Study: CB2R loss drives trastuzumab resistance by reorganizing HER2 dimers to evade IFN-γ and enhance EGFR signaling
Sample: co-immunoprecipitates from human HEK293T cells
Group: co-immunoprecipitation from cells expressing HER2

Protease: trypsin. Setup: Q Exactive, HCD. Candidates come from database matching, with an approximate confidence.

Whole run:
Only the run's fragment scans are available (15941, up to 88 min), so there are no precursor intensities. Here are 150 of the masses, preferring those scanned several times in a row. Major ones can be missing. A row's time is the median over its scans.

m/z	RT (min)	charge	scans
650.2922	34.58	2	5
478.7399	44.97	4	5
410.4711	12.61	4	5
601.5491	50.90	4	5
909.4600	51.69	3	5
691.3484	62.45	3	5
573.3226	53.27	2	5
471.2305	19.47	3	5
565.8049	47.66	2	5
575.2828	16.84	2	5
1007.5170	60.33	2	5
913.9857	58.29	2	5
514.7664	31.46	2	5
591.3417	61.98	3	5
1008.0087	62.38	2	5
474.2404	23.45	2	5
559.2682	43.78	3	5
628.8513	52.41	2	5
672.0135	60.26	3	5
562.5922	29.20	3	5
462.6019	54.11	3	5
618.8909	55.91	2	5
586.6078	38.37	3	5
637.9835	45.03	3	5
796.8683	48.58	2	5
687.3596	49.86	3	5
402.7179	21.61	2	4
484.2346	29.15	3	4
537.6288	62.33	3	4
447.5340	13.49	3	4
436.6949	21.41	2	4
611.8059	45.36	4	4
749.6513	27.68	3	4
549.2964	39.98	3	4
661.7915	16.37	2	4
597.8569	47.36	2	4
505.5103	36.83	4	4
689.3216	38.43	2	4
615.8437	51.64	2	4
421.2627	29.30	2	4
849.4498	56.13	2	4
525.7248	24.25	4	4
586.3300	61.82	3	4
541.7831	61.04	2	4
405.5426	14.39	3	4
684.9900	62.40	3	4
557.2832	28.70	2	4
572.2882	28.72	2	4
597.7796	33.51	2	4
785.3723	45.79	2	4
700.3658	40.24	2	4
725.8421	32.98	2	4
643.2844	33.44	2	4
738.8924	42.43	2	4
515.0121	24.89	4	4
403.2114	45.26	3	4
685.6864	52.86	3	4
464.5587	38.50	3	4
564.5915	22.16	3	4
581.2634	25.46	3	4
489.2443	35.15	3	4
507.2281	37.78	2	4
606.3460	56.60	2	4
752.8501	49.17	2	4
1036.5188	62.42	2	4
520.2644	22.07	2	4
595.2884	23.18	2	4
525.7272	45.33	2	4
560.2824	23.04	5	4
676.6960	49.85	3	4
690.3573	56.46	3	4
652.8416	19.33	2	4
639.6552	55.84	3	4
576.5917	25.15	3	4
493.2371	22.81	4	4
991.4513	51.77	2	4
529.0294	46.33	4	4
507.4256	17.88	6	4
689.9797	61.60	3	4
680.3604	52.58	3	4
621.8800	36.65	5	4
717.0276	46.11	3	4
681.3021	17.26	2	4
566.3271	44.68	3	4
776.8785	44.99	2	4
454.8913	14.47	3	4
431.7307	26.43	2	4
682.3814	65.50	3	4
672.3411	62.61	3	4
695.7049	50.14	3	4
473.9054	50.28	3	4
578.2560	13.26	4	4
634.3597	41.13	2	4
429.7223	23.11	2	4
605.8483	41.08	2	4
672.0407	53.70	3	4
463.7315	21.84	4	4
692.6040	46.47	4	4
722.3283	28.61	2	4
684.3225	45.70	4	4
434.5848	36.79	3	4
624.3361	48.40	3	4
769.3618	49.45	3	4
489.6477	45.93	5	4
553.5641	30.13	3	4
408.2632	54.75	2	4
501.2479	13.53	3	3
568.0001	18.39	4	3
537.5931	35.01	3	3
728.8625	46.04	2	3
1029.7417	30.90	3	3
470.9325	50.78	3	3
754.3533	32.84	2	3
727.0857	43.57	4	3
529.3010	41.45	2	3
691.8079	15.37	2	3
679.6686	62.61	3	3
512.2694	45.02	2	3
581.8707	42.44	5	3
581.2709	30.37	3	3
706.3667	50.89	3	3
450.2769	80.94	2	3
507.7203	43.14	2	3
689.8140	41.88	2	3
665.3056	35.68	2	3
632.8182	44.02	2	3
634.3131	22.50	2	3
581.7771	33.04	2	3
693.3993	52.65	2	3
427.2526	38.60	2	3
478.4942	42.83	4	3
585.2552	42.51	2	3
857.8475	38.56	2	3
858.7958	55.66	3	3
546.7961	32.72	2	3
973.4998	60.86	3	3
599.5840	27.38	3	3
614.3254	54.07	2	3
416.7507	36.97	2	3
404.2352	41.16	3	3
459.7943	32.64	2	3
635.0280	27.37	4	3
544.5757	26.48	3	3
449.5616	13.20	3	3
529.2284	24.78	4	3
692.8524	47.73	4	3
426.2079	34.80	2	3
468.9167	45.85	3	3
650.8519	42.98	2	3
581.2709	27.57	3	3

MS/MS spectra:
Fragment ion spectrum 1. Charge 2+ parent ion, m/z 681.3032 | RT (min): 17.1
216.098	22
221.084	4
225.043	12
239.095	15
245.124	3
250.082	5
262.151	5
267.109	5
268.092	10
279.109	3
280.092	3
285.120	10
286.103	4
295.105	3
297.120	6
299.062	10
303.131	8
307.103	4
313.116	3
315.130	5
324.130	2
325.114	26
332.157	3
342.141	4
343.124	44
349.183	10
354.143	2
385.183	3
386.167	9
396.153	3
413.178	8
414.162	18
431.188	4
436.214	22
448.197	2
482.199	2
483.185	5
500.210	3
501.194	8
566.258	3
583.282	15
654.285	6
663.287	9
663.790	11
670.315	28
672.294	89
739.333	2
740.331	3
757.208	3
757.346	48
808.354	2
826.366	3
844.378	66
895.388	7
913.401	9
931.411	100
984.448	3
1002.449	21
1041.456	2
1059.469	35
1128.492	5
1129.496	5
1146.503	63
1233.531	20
Candidate peptides:
1) QSSGASSSSFSSSR - 0.99
From: ATP-dependent RNA helicase DDX3X (DDX3X, O00571)
Peak assignments: y2 = 262.15, y3 = 349.18, y4 = 436.21, y5 = 583.28, y6 = 670.32, y7 = 757.35, y8 = 844.38, y9 = 931.41, y10 = 1002.45, y11 = 1059.47, y12 = 1146.50, y13 = 1233.53, b2 = 216.10, b3 = 303.13, b5 = 431.19, y2-NH3 = 245.12, y3-NH3 = 332.16, y5-NH3 = 566.26, y7-H2O = 739.33, y8-H2O = 826.37, y9-H2O = 913.40, y11-H2O = 1041.46, y12-H2O = 1128.49, b3-H2O = 285.12, b3-NH3 = 286.10, b4-H2O = 342.14, b4-NH3 = 343.12, b5-H2O = 413.18, b5-NH3 = 414.16, b6-H2O = 500.21, b6-NH3 = 501.19, prec-H2O^2 = 672.29, y12-H2O isotope = 1129.50

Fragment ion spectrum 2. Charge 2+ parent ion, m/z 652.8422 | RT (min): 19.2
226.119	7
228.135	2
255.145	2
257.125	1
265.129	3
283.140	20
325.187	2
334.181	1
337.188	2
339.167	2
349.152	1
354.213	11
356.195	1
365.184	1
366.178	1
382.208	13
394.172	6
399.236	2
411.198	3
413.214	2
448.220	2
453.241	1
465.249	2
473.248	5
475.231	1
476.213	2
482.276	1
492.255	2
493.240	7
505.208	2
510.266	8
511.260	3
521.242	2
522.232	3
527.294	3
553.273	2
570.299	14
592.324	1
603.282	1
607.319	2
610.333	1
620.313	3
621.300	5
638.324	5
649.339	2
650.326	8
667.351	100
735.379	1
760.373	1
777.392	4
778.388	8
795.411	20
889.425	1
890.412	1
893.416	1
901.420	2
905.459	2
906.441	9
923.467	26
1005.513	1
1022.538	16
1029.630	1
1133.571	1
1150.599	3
Candidate peptides:
1) GPQVQQPPPSNR - 0.99
From: Protein transport protein Sec23A (SEC23A, Q15436)
Peak assignments: y4 = 473.25, y5 = 570.30, y6 = 667.35, y6^2 = 334.18, y7 = 795.41, y8 = 923.47, y9 = 1022.54, y10 = 1150.60, b3 = 283.14, b4 = 382.21, b5 = 510.27, b6 = 638.32, b7 = 735.38, y5-NH3 = 553.27, y6-H2O = 649.34, y6-NH3 = 650.33, y7-H2O = 777.39, y7-NH3 = 778.39, y8-H2O = 905.46, y8-NH3 = 906.44, y9-NH3 = 1005.51, y10-NH3 = 1133.57, b3-H2O = 265.13, b4-NH3 = 365.18, b5-H2O = 492.26, b5-NH3 = 493.24, b6-H2O = 620.31, b6-NH3 = 621.30, a3 = 255.15, a4 = 354.21, a6 = 610.33, int. PQ = 226.12, int. QV = 228.14, int. QQ = 257.13, int. PQV = 325.19, int. QVQ = 356.20

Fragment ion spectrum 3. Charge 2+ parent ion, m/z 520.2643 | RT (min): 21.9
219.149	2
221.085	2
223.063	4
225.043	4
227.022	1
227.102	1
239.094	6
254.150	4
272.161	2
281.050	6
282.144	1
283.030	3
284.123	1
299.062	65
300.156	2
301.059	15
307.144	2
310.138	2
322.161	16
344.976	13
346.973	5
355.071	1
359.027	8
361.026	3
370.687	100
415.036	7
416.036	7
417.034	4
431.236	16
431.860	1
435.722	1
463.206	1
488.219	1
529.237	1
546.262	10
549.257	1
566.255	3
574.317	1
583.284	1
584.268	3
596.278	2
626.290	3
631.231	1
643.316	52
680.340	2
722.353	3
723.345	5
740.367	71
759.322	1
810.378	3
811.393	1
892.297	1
Candidate peptides:
1) EGIPPDQQR - 0.98
From: Ubiquitin-ribosomal protein eL40 fusion protein (UBA52, P62987) (or a close relative)
Peak assignments: y3 = 431.24, y4 = 546.26, y5 = 643.32, y5^2 = 322.16, y6 = 740.37, y6^2 = 370.69, b3 = 300.16, y4-NH3 = 529.24, y5-NH3 = 626.29, y6-H2O = 722.35, y6-NH3 = 723.35, b3-H2O = 282.14, a3 = 272.16, int. PPD = 310.14, int. PPDQQ = 566.26

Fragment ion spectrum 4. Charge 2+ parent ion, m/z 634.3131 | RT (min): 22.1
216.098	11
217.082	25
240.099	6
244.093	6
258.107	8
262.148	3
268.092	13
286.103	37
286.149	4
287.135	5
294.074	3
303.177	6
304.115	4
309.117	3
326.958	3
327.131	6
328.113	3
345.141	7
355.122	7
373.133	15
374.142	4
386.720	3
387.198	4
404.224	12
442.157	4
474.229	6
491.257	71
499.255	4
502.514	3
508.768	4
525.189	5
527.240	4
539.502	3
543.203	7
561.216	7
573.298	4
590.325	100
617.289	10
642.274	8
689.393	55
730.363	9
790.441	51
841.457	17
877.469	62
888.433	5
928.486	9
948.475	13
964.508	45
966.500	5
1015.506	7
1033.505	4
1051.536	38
Candidate peptides:
1) DTSSSTVVSTQR - 0.99
From: Cytotoxic granule associated RNA binding protein TIA1 (TIA1, P31483)
Peak assignments: y2 = 303.18, y3 = 404.22, y4 = 491.26, y5 = 590.33, y6 = 689.39, y7 = 790.44, y8 = 877.47, y9 = 964.51, y10 = 1051.54, b2 = 217.08, b3 = 304.12, y2-NH3 = 286.15, y3-NH3 = 387.20, y4-NH3 = 474.23, y5-NH3 = 573.30, y7-H2O^2 = 386.72, b3-H2O = 286.10, b4-H2O = 373.13, b6-H2O = 561.22

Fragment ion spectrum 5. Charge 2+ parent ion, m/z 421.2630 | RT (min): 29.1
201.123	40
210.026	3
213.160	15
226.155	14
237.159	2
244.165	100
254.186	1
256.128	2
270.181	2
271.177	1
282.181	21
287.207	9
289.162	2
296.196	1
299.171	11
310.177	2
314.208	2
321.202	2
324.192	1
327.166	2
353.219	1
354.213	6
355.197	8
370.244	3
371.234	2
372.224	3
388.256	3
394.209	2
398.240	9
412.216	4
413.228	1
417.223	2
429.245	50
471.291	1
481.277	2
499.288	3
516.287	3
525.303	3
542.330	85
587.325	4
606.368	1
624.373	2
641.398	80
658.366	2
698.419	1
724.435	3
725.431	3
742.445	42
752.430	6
Candidate peptides:
1) VTVLGQPK - 0.99
From: Immunoglobulin lambda-1 light chain (P0DOX8) (or a close relative)
Peak assignments: y2 = 244.17, y3 = 372.22, y4 = 429.25, y5 = 542.33, y6 = 641.40, y6^2 = 321.20, y7 = 742.45, b2 = 201.12, y2-H2O = 226.16, y3-H2O = 354.21, y3-NH3 = 355.20, y4-NH3 = 412.22, y5-NH3 = 525.30, y6-NH3 = 624.37, y7-H2O = 724.44, b3-H2O = 282.18, int. VL = 213.16, int. VLG = 270.18, int. TVL-H2O = 296.20, int. LGQ = 299.17, int. TVL = 314.21, int. VLGQ = 398.24

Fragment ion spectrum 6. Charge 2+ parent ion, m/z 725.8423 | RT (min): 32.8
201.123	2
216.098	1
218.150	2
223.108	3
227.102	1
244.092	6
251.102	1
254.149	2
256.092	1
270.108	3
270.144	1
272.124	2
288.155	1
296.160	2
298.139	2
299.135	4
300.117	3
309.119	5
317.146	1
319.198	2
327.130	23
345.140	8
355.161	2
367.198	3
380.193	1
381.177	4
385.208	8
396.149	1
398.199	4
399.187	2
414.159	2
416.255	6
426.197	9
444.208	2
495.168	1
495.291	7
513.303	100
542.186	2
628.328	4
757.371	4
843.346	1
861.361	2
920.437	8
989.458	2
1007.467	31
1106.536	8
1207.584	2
Candidate peptides:
1) GDATVSYEDPPTAK - 0.99
From: RNA-binding protein EWS (EWSR1, Q01844)
Peak assignments: y2 = 218.15, y3 = 319.20, y4 = 416.26, y5 = 513.30, y6 = 628.33, y7 = 757.37, y8 = 920.44, y9 = 1007.47, y10 = 1106.54, y11 = 1207.58, b3 = 244.09, b4 = 345.14, b5 = 444.21, y2-NH3 = 201.12, y5-H2O = 495.29, y9-H2O = 989.46, b4-H2O = 327.13, b5-H2O = 426.20, a3 = 216.10, a4 = 317.15, int. SY-CO = 223.11, int. SY = 251.10, int. PTA = 270.14, int. TVS = 288.16, int. PPT = 296.16, int. PPTA = 367.20

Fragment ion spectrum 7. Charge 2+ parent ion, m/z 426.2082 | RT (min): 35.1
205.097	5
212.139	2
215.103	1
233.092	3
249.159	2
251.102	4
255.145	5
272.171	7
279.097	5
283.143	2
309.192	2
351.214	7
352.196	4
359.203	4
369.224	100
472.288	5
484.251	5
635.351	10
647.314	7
Candidate peptides:
1) GFYDPPR - 0.99
From: Heterogeneous nuclear ribonucleoprotein H3 (HNRNPH3, P31942)
Peak assignments: y2 = 272.17, y3 = 369.22, y4 = 484.25, y5 = 647.31, b2 = 205.10, y2-NH3 = 255.15, y3-H2O = 351.21, y3-NH3 = 352.20, int. YD-CO = 251.10, int. YD = 279.10

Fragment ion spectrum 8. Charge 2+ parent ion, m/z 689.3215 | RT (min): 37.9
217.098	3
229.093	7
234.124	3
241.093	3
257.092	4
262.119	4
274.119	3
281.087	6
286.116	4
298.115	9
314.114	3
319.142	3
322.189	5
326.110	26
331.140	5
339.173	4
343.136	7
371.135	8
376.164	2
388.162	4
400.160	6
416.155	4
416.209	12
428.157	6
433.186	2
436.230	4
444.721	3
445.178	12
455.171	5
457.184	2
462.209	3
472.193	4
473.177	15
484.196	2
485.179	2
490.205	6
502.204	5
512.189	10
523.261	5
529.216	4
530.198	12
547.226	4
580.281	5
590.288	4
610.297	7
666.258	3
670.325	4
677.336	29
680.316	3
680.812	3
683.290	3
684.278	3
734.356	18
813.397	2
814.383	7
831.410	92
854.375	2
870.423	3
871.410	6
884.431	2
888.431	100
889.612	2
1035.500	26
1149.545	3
Candidate peptides:
1) GGGGNFGPGPGSNFR - 0.99
From: Heterogeneous nuclear ribonucleoproteins A2/B1 (HNRNPA2B1, P22626)
Peak assignments: y2 = 322.19, y3 = 436.23, y4 = 523.26, y5 = 580.28, y6 = 677.34, y7 = 734.36, y8 = 831.41, y8^2 = 416.21, y9 = 888.43, y9^2 = 444.72, y10 = 1035.50, y11 = 1149.55, b4 = 229.09, b5 = 343.14, b6 = 490.21, b7 = 547.23, y8-H2O = 813.40, y8-NH3 = 814.38, y9-H2O = 870.42, y9-NH3 = 871.41, b5-NH3 = 326.11, b6-H2O = 472.19, b6-NH3 = 473.18, b7-H2O = 529.22, b7-NH3 = 530.20, b9-H2O = 683.29, b9-NH3 = 684.28, a6 = 462.21, prec-H2O^2 = 680.32, prec-NH3^2 = 680.81, int. NF-CO = 234.12, int. NF = 262.12, int. GGGN = 286.12, int. GNF = 319.14, int. GGNF = 376.16

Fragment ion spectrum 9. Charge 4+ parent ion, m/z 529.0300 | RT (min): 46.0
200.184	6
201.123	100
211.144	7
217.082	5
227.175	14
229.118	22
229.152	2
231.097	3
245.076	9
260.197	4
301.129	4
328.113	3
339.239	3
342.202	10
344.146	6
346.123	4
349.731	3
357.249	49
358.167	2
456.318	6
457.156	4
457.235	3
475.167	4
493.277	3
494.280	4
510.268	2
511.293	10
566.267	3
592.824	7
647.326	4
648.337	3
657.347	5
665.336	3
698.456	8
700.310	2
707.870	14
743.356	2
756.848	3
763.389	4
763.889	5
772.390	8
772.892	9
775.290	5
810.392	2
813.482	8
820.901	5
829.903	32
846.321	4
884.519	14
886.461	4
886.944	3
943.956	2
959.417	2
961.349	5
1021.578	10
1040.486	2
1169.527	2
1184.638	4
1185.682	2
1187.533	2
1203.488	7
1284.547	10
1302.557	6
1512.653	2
Candidate peptides:
1) LLDIDETEYHADGGKVPIK - 0.99
From: Receptor tyrosine-protein kinase erbB-2 (ERBB2, P04626)
Peak assignments: y2 = 260.20, y3 = 357.25, y4 = 456.32, y7 = 698.46, y7^2 = 349.73, y8 = 813.48, y9 = 884.52, y10 = 1021.58, y10^2 = 511.29, y11 = 1184.64, y11^2 = 592.82, y12^2 = 657.35, y13^2 = 707.87, y14^2 = 772.39, y15^2 = 829.90, y17^2 = 943.96, b2 = 227.18, b3 = 342.20, y3-H2O = 339.24, y12-H2O^2 = 648.34, y14-H2O^2 = 763.39, y15-H2O^2 = 820.90, int. LD-CO = 201.12, int. PI = 211.14, int. DE-CO = 217.08, int. LD = 229.12, int. ET = 231.10, int. DE = 245.08, int. YH = 301.13, int. DET-H2O = 328.11, int. DID = 344.15, int. DET = 346.12, int. DETE = 475.17, y14-H2O^2 isotope = 763.89, y14^2 isotope = 772.89

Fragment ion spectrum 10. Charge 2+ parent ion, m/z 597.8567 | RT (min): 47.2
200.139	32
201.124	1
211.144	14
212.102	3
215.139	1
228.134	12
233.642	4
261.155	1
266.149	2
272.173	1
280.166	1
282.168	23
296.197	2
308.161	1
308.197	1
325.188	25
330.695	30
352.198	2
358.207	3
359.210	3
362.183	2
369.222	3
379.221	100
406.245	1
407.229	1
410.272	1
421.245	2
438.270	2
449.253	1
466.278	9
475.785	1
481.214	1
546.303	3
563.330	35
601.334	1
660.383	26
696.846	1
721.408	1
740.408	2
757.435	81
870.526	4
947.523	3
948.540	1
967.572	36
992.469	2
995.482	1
Candidate peptides:
1) NLPLPPPPPPR - 0.99
From: Heterogeneous nuclear ribonucleoprotein K (HNRNPK, P61978)
Peak assignments: y2 = 272.17, y3 = 369.22, y4 = 466.28, y5 = 563.33, y5^2 = 282.17, y6 = 660.38, y6^2 = 330.70, y7 = 757.44, y7^2 = 379.22, y8 = 870.53, y9 = 967.57, b2 = 228.13, b3 = 325.19, b4 = 438.27, y3-NH3 = 352.20, y4-NH3 = 449.25, y5-NH3 = 546.30, y7-NH3 = 740.41, b3-NH3 = 308.16, b4-NH3 = 421.25, a2 = 200.14, int. LP = 211.14, int. PLP = 308.20

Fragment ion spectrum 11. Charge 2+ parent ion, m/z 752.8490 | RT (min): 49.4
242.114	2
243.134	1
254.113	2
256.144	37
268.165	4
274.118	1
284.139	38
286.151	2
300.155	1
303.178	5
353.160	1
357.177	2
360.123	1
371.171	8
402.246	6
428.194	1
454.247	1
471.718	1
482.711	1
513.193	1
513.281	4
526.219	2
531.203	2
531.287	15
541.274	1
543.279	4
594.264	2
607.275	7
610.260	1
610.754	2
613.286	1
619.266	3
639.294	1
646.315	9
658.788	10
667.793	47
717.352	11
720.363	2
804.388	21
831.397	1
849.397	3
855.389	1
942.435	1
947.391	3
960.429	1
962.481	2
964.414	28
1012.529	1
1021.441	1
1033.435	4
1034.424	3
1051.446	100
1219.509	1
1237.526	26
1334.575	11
Candidate peptides:
1) GLPWSC[Carbamidomethyl]SADEVQR - 0.99
From: Heterogeneous nuclear ribonucleoprotein H (HNRNPH1, P31943)
Peak assignments: y2 = 303.18, y3 = 402.25, y4 = 531.29, y5 = 646.32, y6 = 717.35, y7 = 804.39, y8 = 964.41, y8^2 = 482.71, y9 = 1051.45, y10 = 1237.53, y10^2 = 619.27, y11 = 1334.58, y11^2 = 667.79, b3 = 268.17, b4 = 454.25, b5 = 541.27, y2-NH3 = 286.15, y4-H2O = 513.28, y8-NH3 = 947.39, y9-H2O = 1033.44, y9-NH3 = 1034.42, y10-H2O = 1219.51, y10-H2O^2 = 610.26, y10-NH3^2 = 610.75, y11-H2O^2 = 658.79, int. PW-CO = 256.14, int. WS = 274.12, int. PW = 284.14, int. PWS-H2O = 353.16, int. EVQ = 357.18, int. PWS = 371.17, int. PWSC[Carbamidomethyl] = 531.20

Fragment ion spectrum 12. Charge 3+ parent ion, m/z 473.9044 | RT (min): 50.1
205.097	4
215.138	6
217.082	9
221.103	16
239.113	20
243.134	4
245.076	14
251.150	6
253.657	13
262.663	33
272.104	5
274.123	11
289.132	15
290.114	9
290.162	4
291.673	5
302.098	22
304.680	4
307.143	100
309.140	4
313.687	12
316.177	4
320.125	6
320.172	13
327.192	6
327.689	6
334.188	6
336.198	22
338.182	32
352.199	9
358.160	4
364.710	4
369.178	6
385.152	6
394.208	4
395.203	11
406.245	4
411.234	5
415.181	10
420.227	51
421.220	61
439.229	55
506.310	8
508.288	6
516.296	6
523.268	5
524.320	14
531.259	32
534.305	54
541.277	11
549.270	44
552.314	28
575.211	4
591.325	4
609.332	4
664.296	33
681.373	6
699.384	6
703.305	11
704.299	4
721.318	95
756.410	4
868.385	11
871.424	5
Candidate peptides:
1) SLHTLFGDELC[Carbamidomethyl]K - 0.99
From: Albumin (ALB, P02769, Bos taurus), a common contaminant
Peak assignments: y2 = 307.14, y3 = 420.23, y4 = 549.27, y5 = 664.30, y6 = 721.32, y7 = 868.39, b3 = 338.18, b4 = 439.23, b5 = 552.31, b6 = 699.38, b7 = 756.41, b8 = 871.42, y2-H2O = 289.13, y2-NH3 = 290.11, y4-H2O = 531.26, y6-H2O = 703.31, b3-H2O = 320.17, b4-H2O = 421.22, b5-H2O = 534.31, b6-H2O = 681.37, a4 = 411.23, a5 = 524.32, int. FG = 205.10, int. TL = 215.14, int. DE-CO = 217.08, int. HT-H2O = 221.10, int. HT = 239.11, int. EL = 243.13, int. DE = 245.08, int. LH = 251.15, int. LC[Carbamidomethyl] = 274.12, int. GDE = 302.10, int. FGD = 320.13, int. LHT-H2O = 334.19, int. LHT = 352.20, int. DEL = 358.16, int. GDEL = 415.18

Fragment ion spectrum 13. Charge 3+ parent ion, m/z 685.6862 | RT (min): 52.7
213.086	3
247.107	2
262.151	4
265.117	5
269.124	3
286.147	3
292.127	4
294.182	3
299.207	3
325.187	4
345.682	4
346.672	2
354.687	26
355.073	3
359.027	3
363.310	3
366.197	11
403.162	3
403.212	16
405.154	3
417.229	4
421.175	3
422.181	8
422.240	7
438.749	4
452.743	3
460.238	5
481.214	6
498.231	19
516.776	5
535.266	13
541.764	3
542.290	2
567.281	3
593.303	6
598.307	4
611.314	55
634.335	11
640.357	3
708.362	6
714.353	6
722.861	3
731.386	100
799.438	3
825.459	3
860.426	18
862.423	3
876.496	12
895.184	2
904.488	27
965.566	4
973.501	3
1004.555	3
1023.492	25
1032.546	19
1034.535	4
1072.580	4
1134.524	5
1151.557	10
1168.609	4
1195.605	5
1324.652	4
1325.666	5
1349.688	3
Candidate peptides:
1) ERPDLPPVQYEPVLC[Carbamidomethyl]SR - 0.99
From: Protein transport protein Sec23B (SEC23B, Q15437)
Peak assignments: y2 = 262.15, y3 = 422.18, y4 = 535.27, y5 = 634.34, y6 = 731.39, y6^2 = 366.20, y7 = 860.43, y8 = 1023.49, y9 = 1151.56, y12^2 = 722.86, b2 = 286.15, b4 = 498.23, b5 = 611.31, b6 = 708.36, b6^2 = 354.69, b7^2 = 403.21, b8 = 904.49, b8^2 = 452.74, b9 = 1032.55, b9^2 = 516.78, b10 = 1195.61, b10^2 = 598.31, b11 = 1324.65, y3-NH3 = 405.15, y6-NH3 = 714.35, y9-NH3 = 1134.52, b2-NH3 = 269.12, b5-H2O = 593.30, b6-H2O^2 = 345.68, a8 = 876.50, a9 = 1004.56, int. PD = 213.09, int. QY = 292.13, int. PPV = 294.18, int. PVQ = 325.19, int. PPVQ = 422.24, b11 isotope = 1325.67

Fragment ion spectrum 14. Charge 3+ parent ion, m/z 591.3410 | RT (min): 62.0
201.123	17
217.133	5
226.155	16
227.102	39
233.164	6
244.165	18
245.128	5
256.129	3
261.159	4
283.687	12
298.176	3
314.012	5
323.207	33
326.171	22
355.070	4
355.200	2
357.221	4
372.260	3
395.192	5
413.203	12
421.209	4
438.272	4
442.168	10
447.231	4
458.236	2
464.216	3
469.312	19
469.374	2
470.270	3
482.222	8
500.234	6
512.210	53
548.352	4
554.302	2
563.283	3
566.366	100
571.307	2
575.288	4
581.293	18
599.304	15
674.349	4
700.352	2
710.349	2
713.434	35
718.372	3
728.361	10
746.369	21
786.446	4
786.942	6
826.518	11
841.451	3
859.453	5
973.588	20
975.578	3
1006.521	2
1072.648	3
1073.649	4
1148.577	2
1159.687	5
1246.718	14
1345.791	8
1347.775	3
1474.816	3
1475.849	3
Candidate peptides:
1) TVPEVSSVFIFPPKPK - 0.99
Peak assignments: y2 = 244.17, y3 = 372.26, y4 = 469.31, y5 = 566.37, y5^2 = 283.69, y6 = 713.43, y6^2 = 357.22, y7 = 826.52, y8 = 973.59, y9 = 1072.65, y10 = 1159.69, y11 = 1246.72, y12 = 1345.79, y13 = 1474.82, y14^2 = 786.45, b2 = 201.12, b3 = 298.18, b7 = 700.35, y2-H2O = 226.16, int. FP-CO = 217.13, int. PE = 227.10, int. FI-CO = 233.16, int. FP = 245.13, int. FI = 261.16, int. PPK = 323.21, int. VPE = 326.17, int. PEVS = 413.20, int. SSVF = 421.21, int. PEVSS = 500.23, int. PEVSSV = 599.30, y14^2 isotope = 786.94, y9 isotope = 1073.65

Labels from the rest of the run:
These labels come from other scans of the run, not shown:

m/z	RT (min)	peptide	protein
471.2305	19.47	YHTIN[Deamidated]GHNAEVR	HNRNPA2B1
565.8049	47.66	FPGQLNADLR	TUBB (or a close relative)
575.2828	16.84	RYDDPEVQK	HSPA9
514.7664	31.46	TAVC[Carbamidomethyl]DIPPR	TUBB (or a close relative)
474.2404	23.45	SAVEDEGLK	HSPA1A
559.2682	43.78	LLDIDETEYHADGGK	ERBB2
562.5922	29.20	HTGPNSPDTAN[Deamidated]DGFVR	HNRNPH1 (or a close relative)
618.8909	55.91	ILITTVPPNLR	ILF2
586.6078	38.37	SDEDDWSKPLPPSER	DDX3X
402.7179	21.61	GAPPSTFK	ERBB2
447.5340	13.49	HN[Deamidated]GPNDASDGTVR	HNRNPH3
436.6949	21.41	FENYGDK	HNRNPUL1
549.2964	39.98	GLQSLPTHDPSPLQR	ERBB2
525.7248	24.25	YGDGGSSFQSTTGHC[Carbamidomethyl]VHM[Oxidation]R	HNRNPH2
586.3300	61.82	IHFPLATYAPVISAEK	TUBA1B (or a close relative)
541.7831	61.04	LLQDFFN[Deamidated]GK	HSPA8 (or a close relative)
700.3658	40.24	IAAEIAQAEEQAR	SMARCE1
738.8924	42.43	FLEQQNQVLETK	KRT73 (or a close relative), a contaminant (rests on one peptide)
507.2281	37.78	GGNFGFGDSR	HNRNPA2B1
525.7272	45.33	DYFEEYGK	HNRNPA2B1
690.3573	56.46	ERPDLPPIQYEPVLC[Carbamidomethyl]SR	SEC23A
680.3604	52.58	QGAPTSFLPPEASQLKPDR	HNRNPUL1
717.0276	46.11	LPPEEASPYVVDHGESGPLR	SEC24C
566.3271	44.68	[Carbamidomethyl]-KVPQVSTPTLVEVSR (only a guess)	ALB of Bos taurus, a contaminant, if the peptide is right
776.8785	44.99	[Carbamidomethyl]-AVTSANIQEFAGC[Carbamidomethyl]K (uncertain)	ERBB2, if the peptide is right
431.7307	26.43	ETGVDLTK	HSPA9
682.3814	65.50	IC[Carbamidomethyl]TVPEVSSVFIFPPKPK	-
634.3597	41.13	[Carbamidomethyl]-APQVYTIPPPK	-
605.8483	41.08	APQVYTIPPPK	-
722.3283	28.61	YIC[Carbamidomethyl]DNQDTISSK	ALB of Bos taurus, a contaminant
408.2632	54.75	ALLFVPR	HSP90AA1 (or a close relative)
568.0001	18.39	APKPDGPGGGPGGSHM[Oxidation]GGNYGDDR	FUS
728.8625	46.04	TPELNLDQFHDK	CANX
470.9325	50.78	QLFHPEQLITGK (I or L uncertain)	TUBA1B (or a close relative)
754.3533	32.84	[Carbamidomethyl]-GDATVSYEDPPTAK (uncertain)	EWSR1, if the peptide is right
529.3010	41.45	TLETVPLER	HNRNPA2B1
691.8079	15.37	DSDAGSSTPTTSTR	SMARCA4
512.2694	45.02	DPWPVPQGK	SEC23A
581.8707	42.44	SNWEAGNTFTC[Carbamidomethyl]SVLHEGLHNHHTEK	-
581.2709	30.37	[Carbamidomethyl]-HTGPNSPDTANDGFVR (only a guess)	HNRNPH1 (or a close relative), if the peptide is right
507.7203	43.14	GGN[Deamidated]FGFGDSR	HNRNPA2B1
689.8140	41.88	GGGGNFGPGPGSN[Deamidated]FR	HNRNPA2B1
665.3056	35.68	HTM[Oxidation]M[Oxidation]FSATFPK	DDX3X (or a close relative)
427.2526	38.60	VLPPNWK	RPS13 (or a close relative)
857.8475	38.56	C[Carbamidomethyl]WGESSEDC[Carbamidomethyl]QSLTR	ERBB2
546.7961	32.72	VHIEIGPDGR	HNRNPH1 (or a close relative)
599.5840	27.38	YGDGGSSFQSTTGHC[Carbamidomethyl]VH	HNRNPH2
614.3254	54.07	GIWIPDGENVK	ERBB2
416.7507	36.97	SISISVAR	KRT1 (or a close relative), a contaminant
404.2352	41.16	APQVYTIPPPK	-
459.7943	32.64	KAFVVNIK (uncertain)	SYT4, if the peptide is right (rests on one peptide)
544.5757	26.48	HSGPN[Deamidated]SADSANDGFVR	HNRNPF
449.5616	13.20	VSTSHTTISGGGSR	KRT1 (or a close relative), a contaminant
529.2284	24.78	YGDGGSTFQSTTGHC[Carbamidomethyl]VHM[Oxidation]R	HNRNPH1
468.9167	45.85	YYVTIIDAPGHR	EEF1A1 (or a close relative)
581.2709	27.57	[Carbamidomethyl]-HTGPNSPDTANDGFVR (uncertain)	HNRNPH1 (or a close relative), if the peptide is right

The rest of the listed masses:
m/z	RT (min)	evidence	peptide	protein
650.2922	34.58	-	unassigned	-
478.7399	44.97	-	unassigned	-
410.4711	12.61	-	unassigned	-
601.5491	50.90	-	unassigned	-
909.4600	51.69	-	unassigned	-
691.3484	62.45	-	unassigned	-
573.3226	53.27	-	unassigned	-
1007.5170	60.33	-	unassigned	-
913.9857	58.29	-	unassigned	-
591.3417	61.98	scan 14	TVPEVSSVFIFPPKPK	-
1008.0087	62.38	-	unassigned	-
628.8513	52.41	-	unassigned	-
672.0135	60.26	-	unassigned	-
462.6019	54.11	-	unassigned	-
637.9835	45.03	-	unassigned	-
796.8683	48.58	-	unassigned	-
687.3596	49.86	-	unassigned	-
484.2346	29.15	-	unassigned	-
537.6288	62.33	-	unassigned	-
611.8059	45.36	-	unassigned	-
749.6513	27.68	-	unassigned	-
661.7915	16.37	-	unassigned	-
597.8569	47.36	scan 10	NLPLPPPPPPR	HNRNPK
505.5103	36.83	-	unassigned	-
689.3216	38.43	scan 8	GGGGNFGPGPGSNFR	HNRNPA2B1
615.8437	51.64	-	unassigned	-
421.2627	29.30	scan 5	VTVLGQPK	Immunoglobulin lambda-1 light chain (P0DOX8) (or a close relative)
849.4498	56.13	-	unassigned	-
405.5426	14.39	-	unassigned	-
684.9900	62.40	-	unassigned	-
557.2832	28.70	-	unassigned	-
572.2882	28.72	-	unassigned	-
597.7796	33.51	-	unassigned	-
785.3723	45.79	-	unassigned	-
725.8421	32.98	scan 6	GDATVSYEDPPTAK	EWSR1
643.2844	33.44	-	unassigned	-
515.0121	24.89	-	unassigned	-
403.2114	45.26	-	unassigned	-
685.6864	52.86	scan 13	ERPDLPPVQYEPVLC[Carbamidomethyl]SR	SEC23B
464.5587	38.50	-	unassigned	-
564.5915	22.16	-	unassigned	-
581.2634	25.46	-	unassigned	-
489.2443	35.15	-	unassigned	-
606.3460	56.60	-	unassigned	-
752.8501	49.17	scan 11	GLPWSC[Carbamidomethyl]SADEVQR	HNRNPH1
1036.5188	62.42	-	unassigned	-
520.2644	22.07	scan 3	EGIPPDQQR	UBA52 (or a close relative)
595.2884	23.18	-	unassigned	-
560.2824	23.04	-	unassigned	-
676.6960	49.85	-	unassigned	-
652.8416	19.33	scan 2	GPQVQQPPPSNR	SEC23A
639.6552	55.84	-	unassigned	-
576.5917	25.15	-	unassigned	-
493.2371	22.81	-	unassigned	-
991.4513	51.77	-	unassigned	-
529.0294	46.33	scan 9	LLDIDETEYHADGGKVPIK	ERBB2
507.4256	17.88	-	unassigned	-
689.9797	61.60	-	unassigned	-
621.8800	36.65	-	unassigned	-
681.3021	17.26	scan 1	QSSGASSSSFSSSR	DDX3X
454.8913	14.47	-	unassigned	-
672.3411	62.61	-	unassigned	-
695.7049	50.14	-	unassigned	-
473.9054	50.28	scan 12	SLHTLFGDELC[Carbamidomethyl]K	ALB of Bos taurus, a contaminant
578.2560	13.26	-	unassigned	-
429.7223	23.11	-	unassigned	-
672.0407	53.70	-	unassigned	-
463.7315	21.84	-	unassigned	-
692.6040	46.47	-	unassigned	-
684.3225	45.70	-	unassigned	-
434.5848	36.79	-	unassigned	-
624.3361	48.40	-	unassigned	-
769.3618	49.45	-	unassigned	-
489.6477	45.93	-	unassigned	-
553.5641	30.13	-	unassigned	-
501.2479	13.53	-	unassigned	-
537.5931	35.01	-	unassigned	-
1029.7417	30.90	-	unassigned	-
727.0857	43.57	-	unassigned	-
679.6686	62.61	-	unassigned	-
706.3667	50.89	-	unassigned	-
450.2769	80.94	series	likely a PEG-type polymer or detergent, in a series 44.026 Da apart in neutral mass	-
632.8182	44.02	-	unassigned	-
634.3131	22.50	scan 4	DTSSSTVVSTQR	TIA1
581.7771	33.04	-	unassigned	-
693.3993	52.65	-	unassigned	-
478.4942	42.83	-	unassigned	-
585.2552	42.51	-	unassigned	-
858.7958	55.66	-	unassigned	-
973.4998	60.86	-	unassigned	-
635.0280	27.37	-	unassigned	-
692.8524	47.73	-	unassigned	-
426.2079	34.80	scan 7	GFYDPPR	HNRNPH3
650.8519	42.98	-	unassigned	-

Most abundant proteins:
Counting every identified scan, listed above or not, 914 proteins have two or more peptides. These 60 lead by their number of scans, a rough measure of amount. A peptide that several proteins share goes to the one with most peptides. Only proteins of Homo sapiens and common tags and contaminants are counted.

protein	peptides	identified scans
Receptor tyrosine-protein kinase erbB-2 (ERBB2, P04626)	69	194
Albumin (ALB, P02769, Bos taurus), a common contaminant	53	138
ATP-dependent RNA helicase DDX3X (DDX3X, O00571)	43	128
Stress-70 protein, mitochondrial (HSPA9, P38646)	41	125
Heterogeneous nuclear ribonucleoproteins A2/B1 (HNRNPA2B1, P22626)	29	105
Keratin, type II cytoskeletal 1 (KRT1, P04264), a common contaminant	44	86
Heat shock 70 kDa protein 1A (HSPA1A, P0DMV8)	26	83
Heterogeneous nuclear ribonucleoprotein H (HNRNPH1, P31943)	22	80
Heterogeneous nuclear ribonucleoprotein U-like protein 1 (HNRNPUL1, Q9BUJ2)	28	67
Heat shock cognate 71 kDa protein (HSPA8, P11142)	25	65
Heat shock protein HSP 90-beta (HSP90AB1, P08238)	32	61
General transcription factor II-I (GTF2I, P78347)	34	56
Keratin, type I cytoskeletal 10 (KRT10, P13645), a common contaminant	30	53
Protein transport protein Sec23A (SEC23A, Q15436)	28	53
Tubulin beta chain (TUBB, P07437)	21	49
Glycogen debranching enzyme (AGL, P35573)	39	47
Heterogeneous nuclear ribonucleoprotein U (HNRNPU, Q00839)	34	46
Clathrin heavy chain 1 (CLTC, Q00610)	38	44
Keratin, type II cytoskeletal 2 epidermal (KRT2, P35908), a common contaminant	35	44
Probable ATP-dependent RNA helicase DDX5 (DDX5, P17844)	27	44
Elongation factor 1-alpha 1 (EEF1A1, P68104) (or a close relative)	19	42
DNA-dependent protein kinase catalytic subunit (PRKDC, P78527)	39	39
Elongation factor 2 (EEF2, P13639)	27	39
Keratin, type I cytoskeletal 9 (KRT9, P35527), a common contaminant	23	38
Protein transport protein Sec24C (SEC24C, P53992)	22	38
Histone-arginine methyltransferase CARM1 (CARM1, Q86X55)	17	38
Endoplasmic reticulum chaperone BiP (HSPA5, P11021)	26	37
SWI/SNF-related matrix-associated actin-dependent regulator of chromatin subfamily A member 4 (SMARCA4, P51532)	31	36
SWI/SNF complex subunit SMARCC1 (SMARCC1, Q92922)	28	35
Polyadenylate-binding protein 1 (PABPC1, P11940)	26	35
Tubulin alpha-1B chain (TUBA1B, P68363) (or a close relative)	20	35
Actin, cytoplasmic 2 (ACTG1, P63261) (or a close relative)	14	35
RNA-binding protein FUS (FUS, P35637)	12	35
Protein transport protein Sec16A (SEC16A, O15027)	33	34
Trinucleotide repeat-containing gene 6B protein (TNRC6B, Q9UPQ9)	29	33
Poly [ADP-ribose] polymerase 1 (PARP1, P09874)	27	33
Heterogeneous nuclear ribonucleoprotein A1 (HNRNPA1, P09651)	14	33
ATP-dependent RNA helicase A (DHX9, Q08211)	23	32
ATP-dependent RNA helicase DDX1 (DDX1, Q92499)	24	31
DnaJ homolog subfamily C member 10 (DNAJC10, Q8IXB1)	21	31
RNA-binding protein EWS (EWSR1, Q01844)	15	31
Ubiquitin carboxyl-terminal hydrolase 9X (USP9X, Q93008)	28	30
Protein transport protein Sec24B (SEC24B, O95487)	21	30
Heterogeneous nuclear ribonucleoprotein A3 (HNRNPA3, P51991)	12	29
AT-rich interactive domain-containing protein 1A (ARID1A, O14497)	27	28
Fatty acid synthase (FASN, P49327)	26	28
Insulin-like growth factor 2 mRNA-binding protein 1 (IGF2BP1, Q9NZI8)	19	28
Nucleolysin TIAR (TIAL1, Q01085)	16	28
Protein TFG (TFG, Q92734)	15	28
Heat shock protein HSP 90-alpha (HSP90AA1, P07900)	15	26
Peroxiredoxin-1 (PRDX1, Q06830)	12	26
RNA-splicing ligase RtcB homolog (RTCB, Q9Y3I0)	18	25
YTH domain-containing family protein 3 (YTHDF3, Q7Z739)	15	25
Heterogeneous nuclear ribonucleoprotein H3 (HNRNPH3, P31942)	9	25
DNA damage-binding protein 1 (DDB1, Q16531)	22	24
CTP synthase 1 (CTPS1, P17812)	19	24
Protein transport protein Sec23B (SEC23B, Q15437)	18	24
Probable ATP-dependent RNA helicase DDX17 (DDX17, Q92841)	15	24
Immunoglobulin G-binding protein G (spg, P06654, Streptococcus sp.), a common contaminant	11	24
Regulator of nonsense transcripts 1 (UPF1, Q92900)	23	23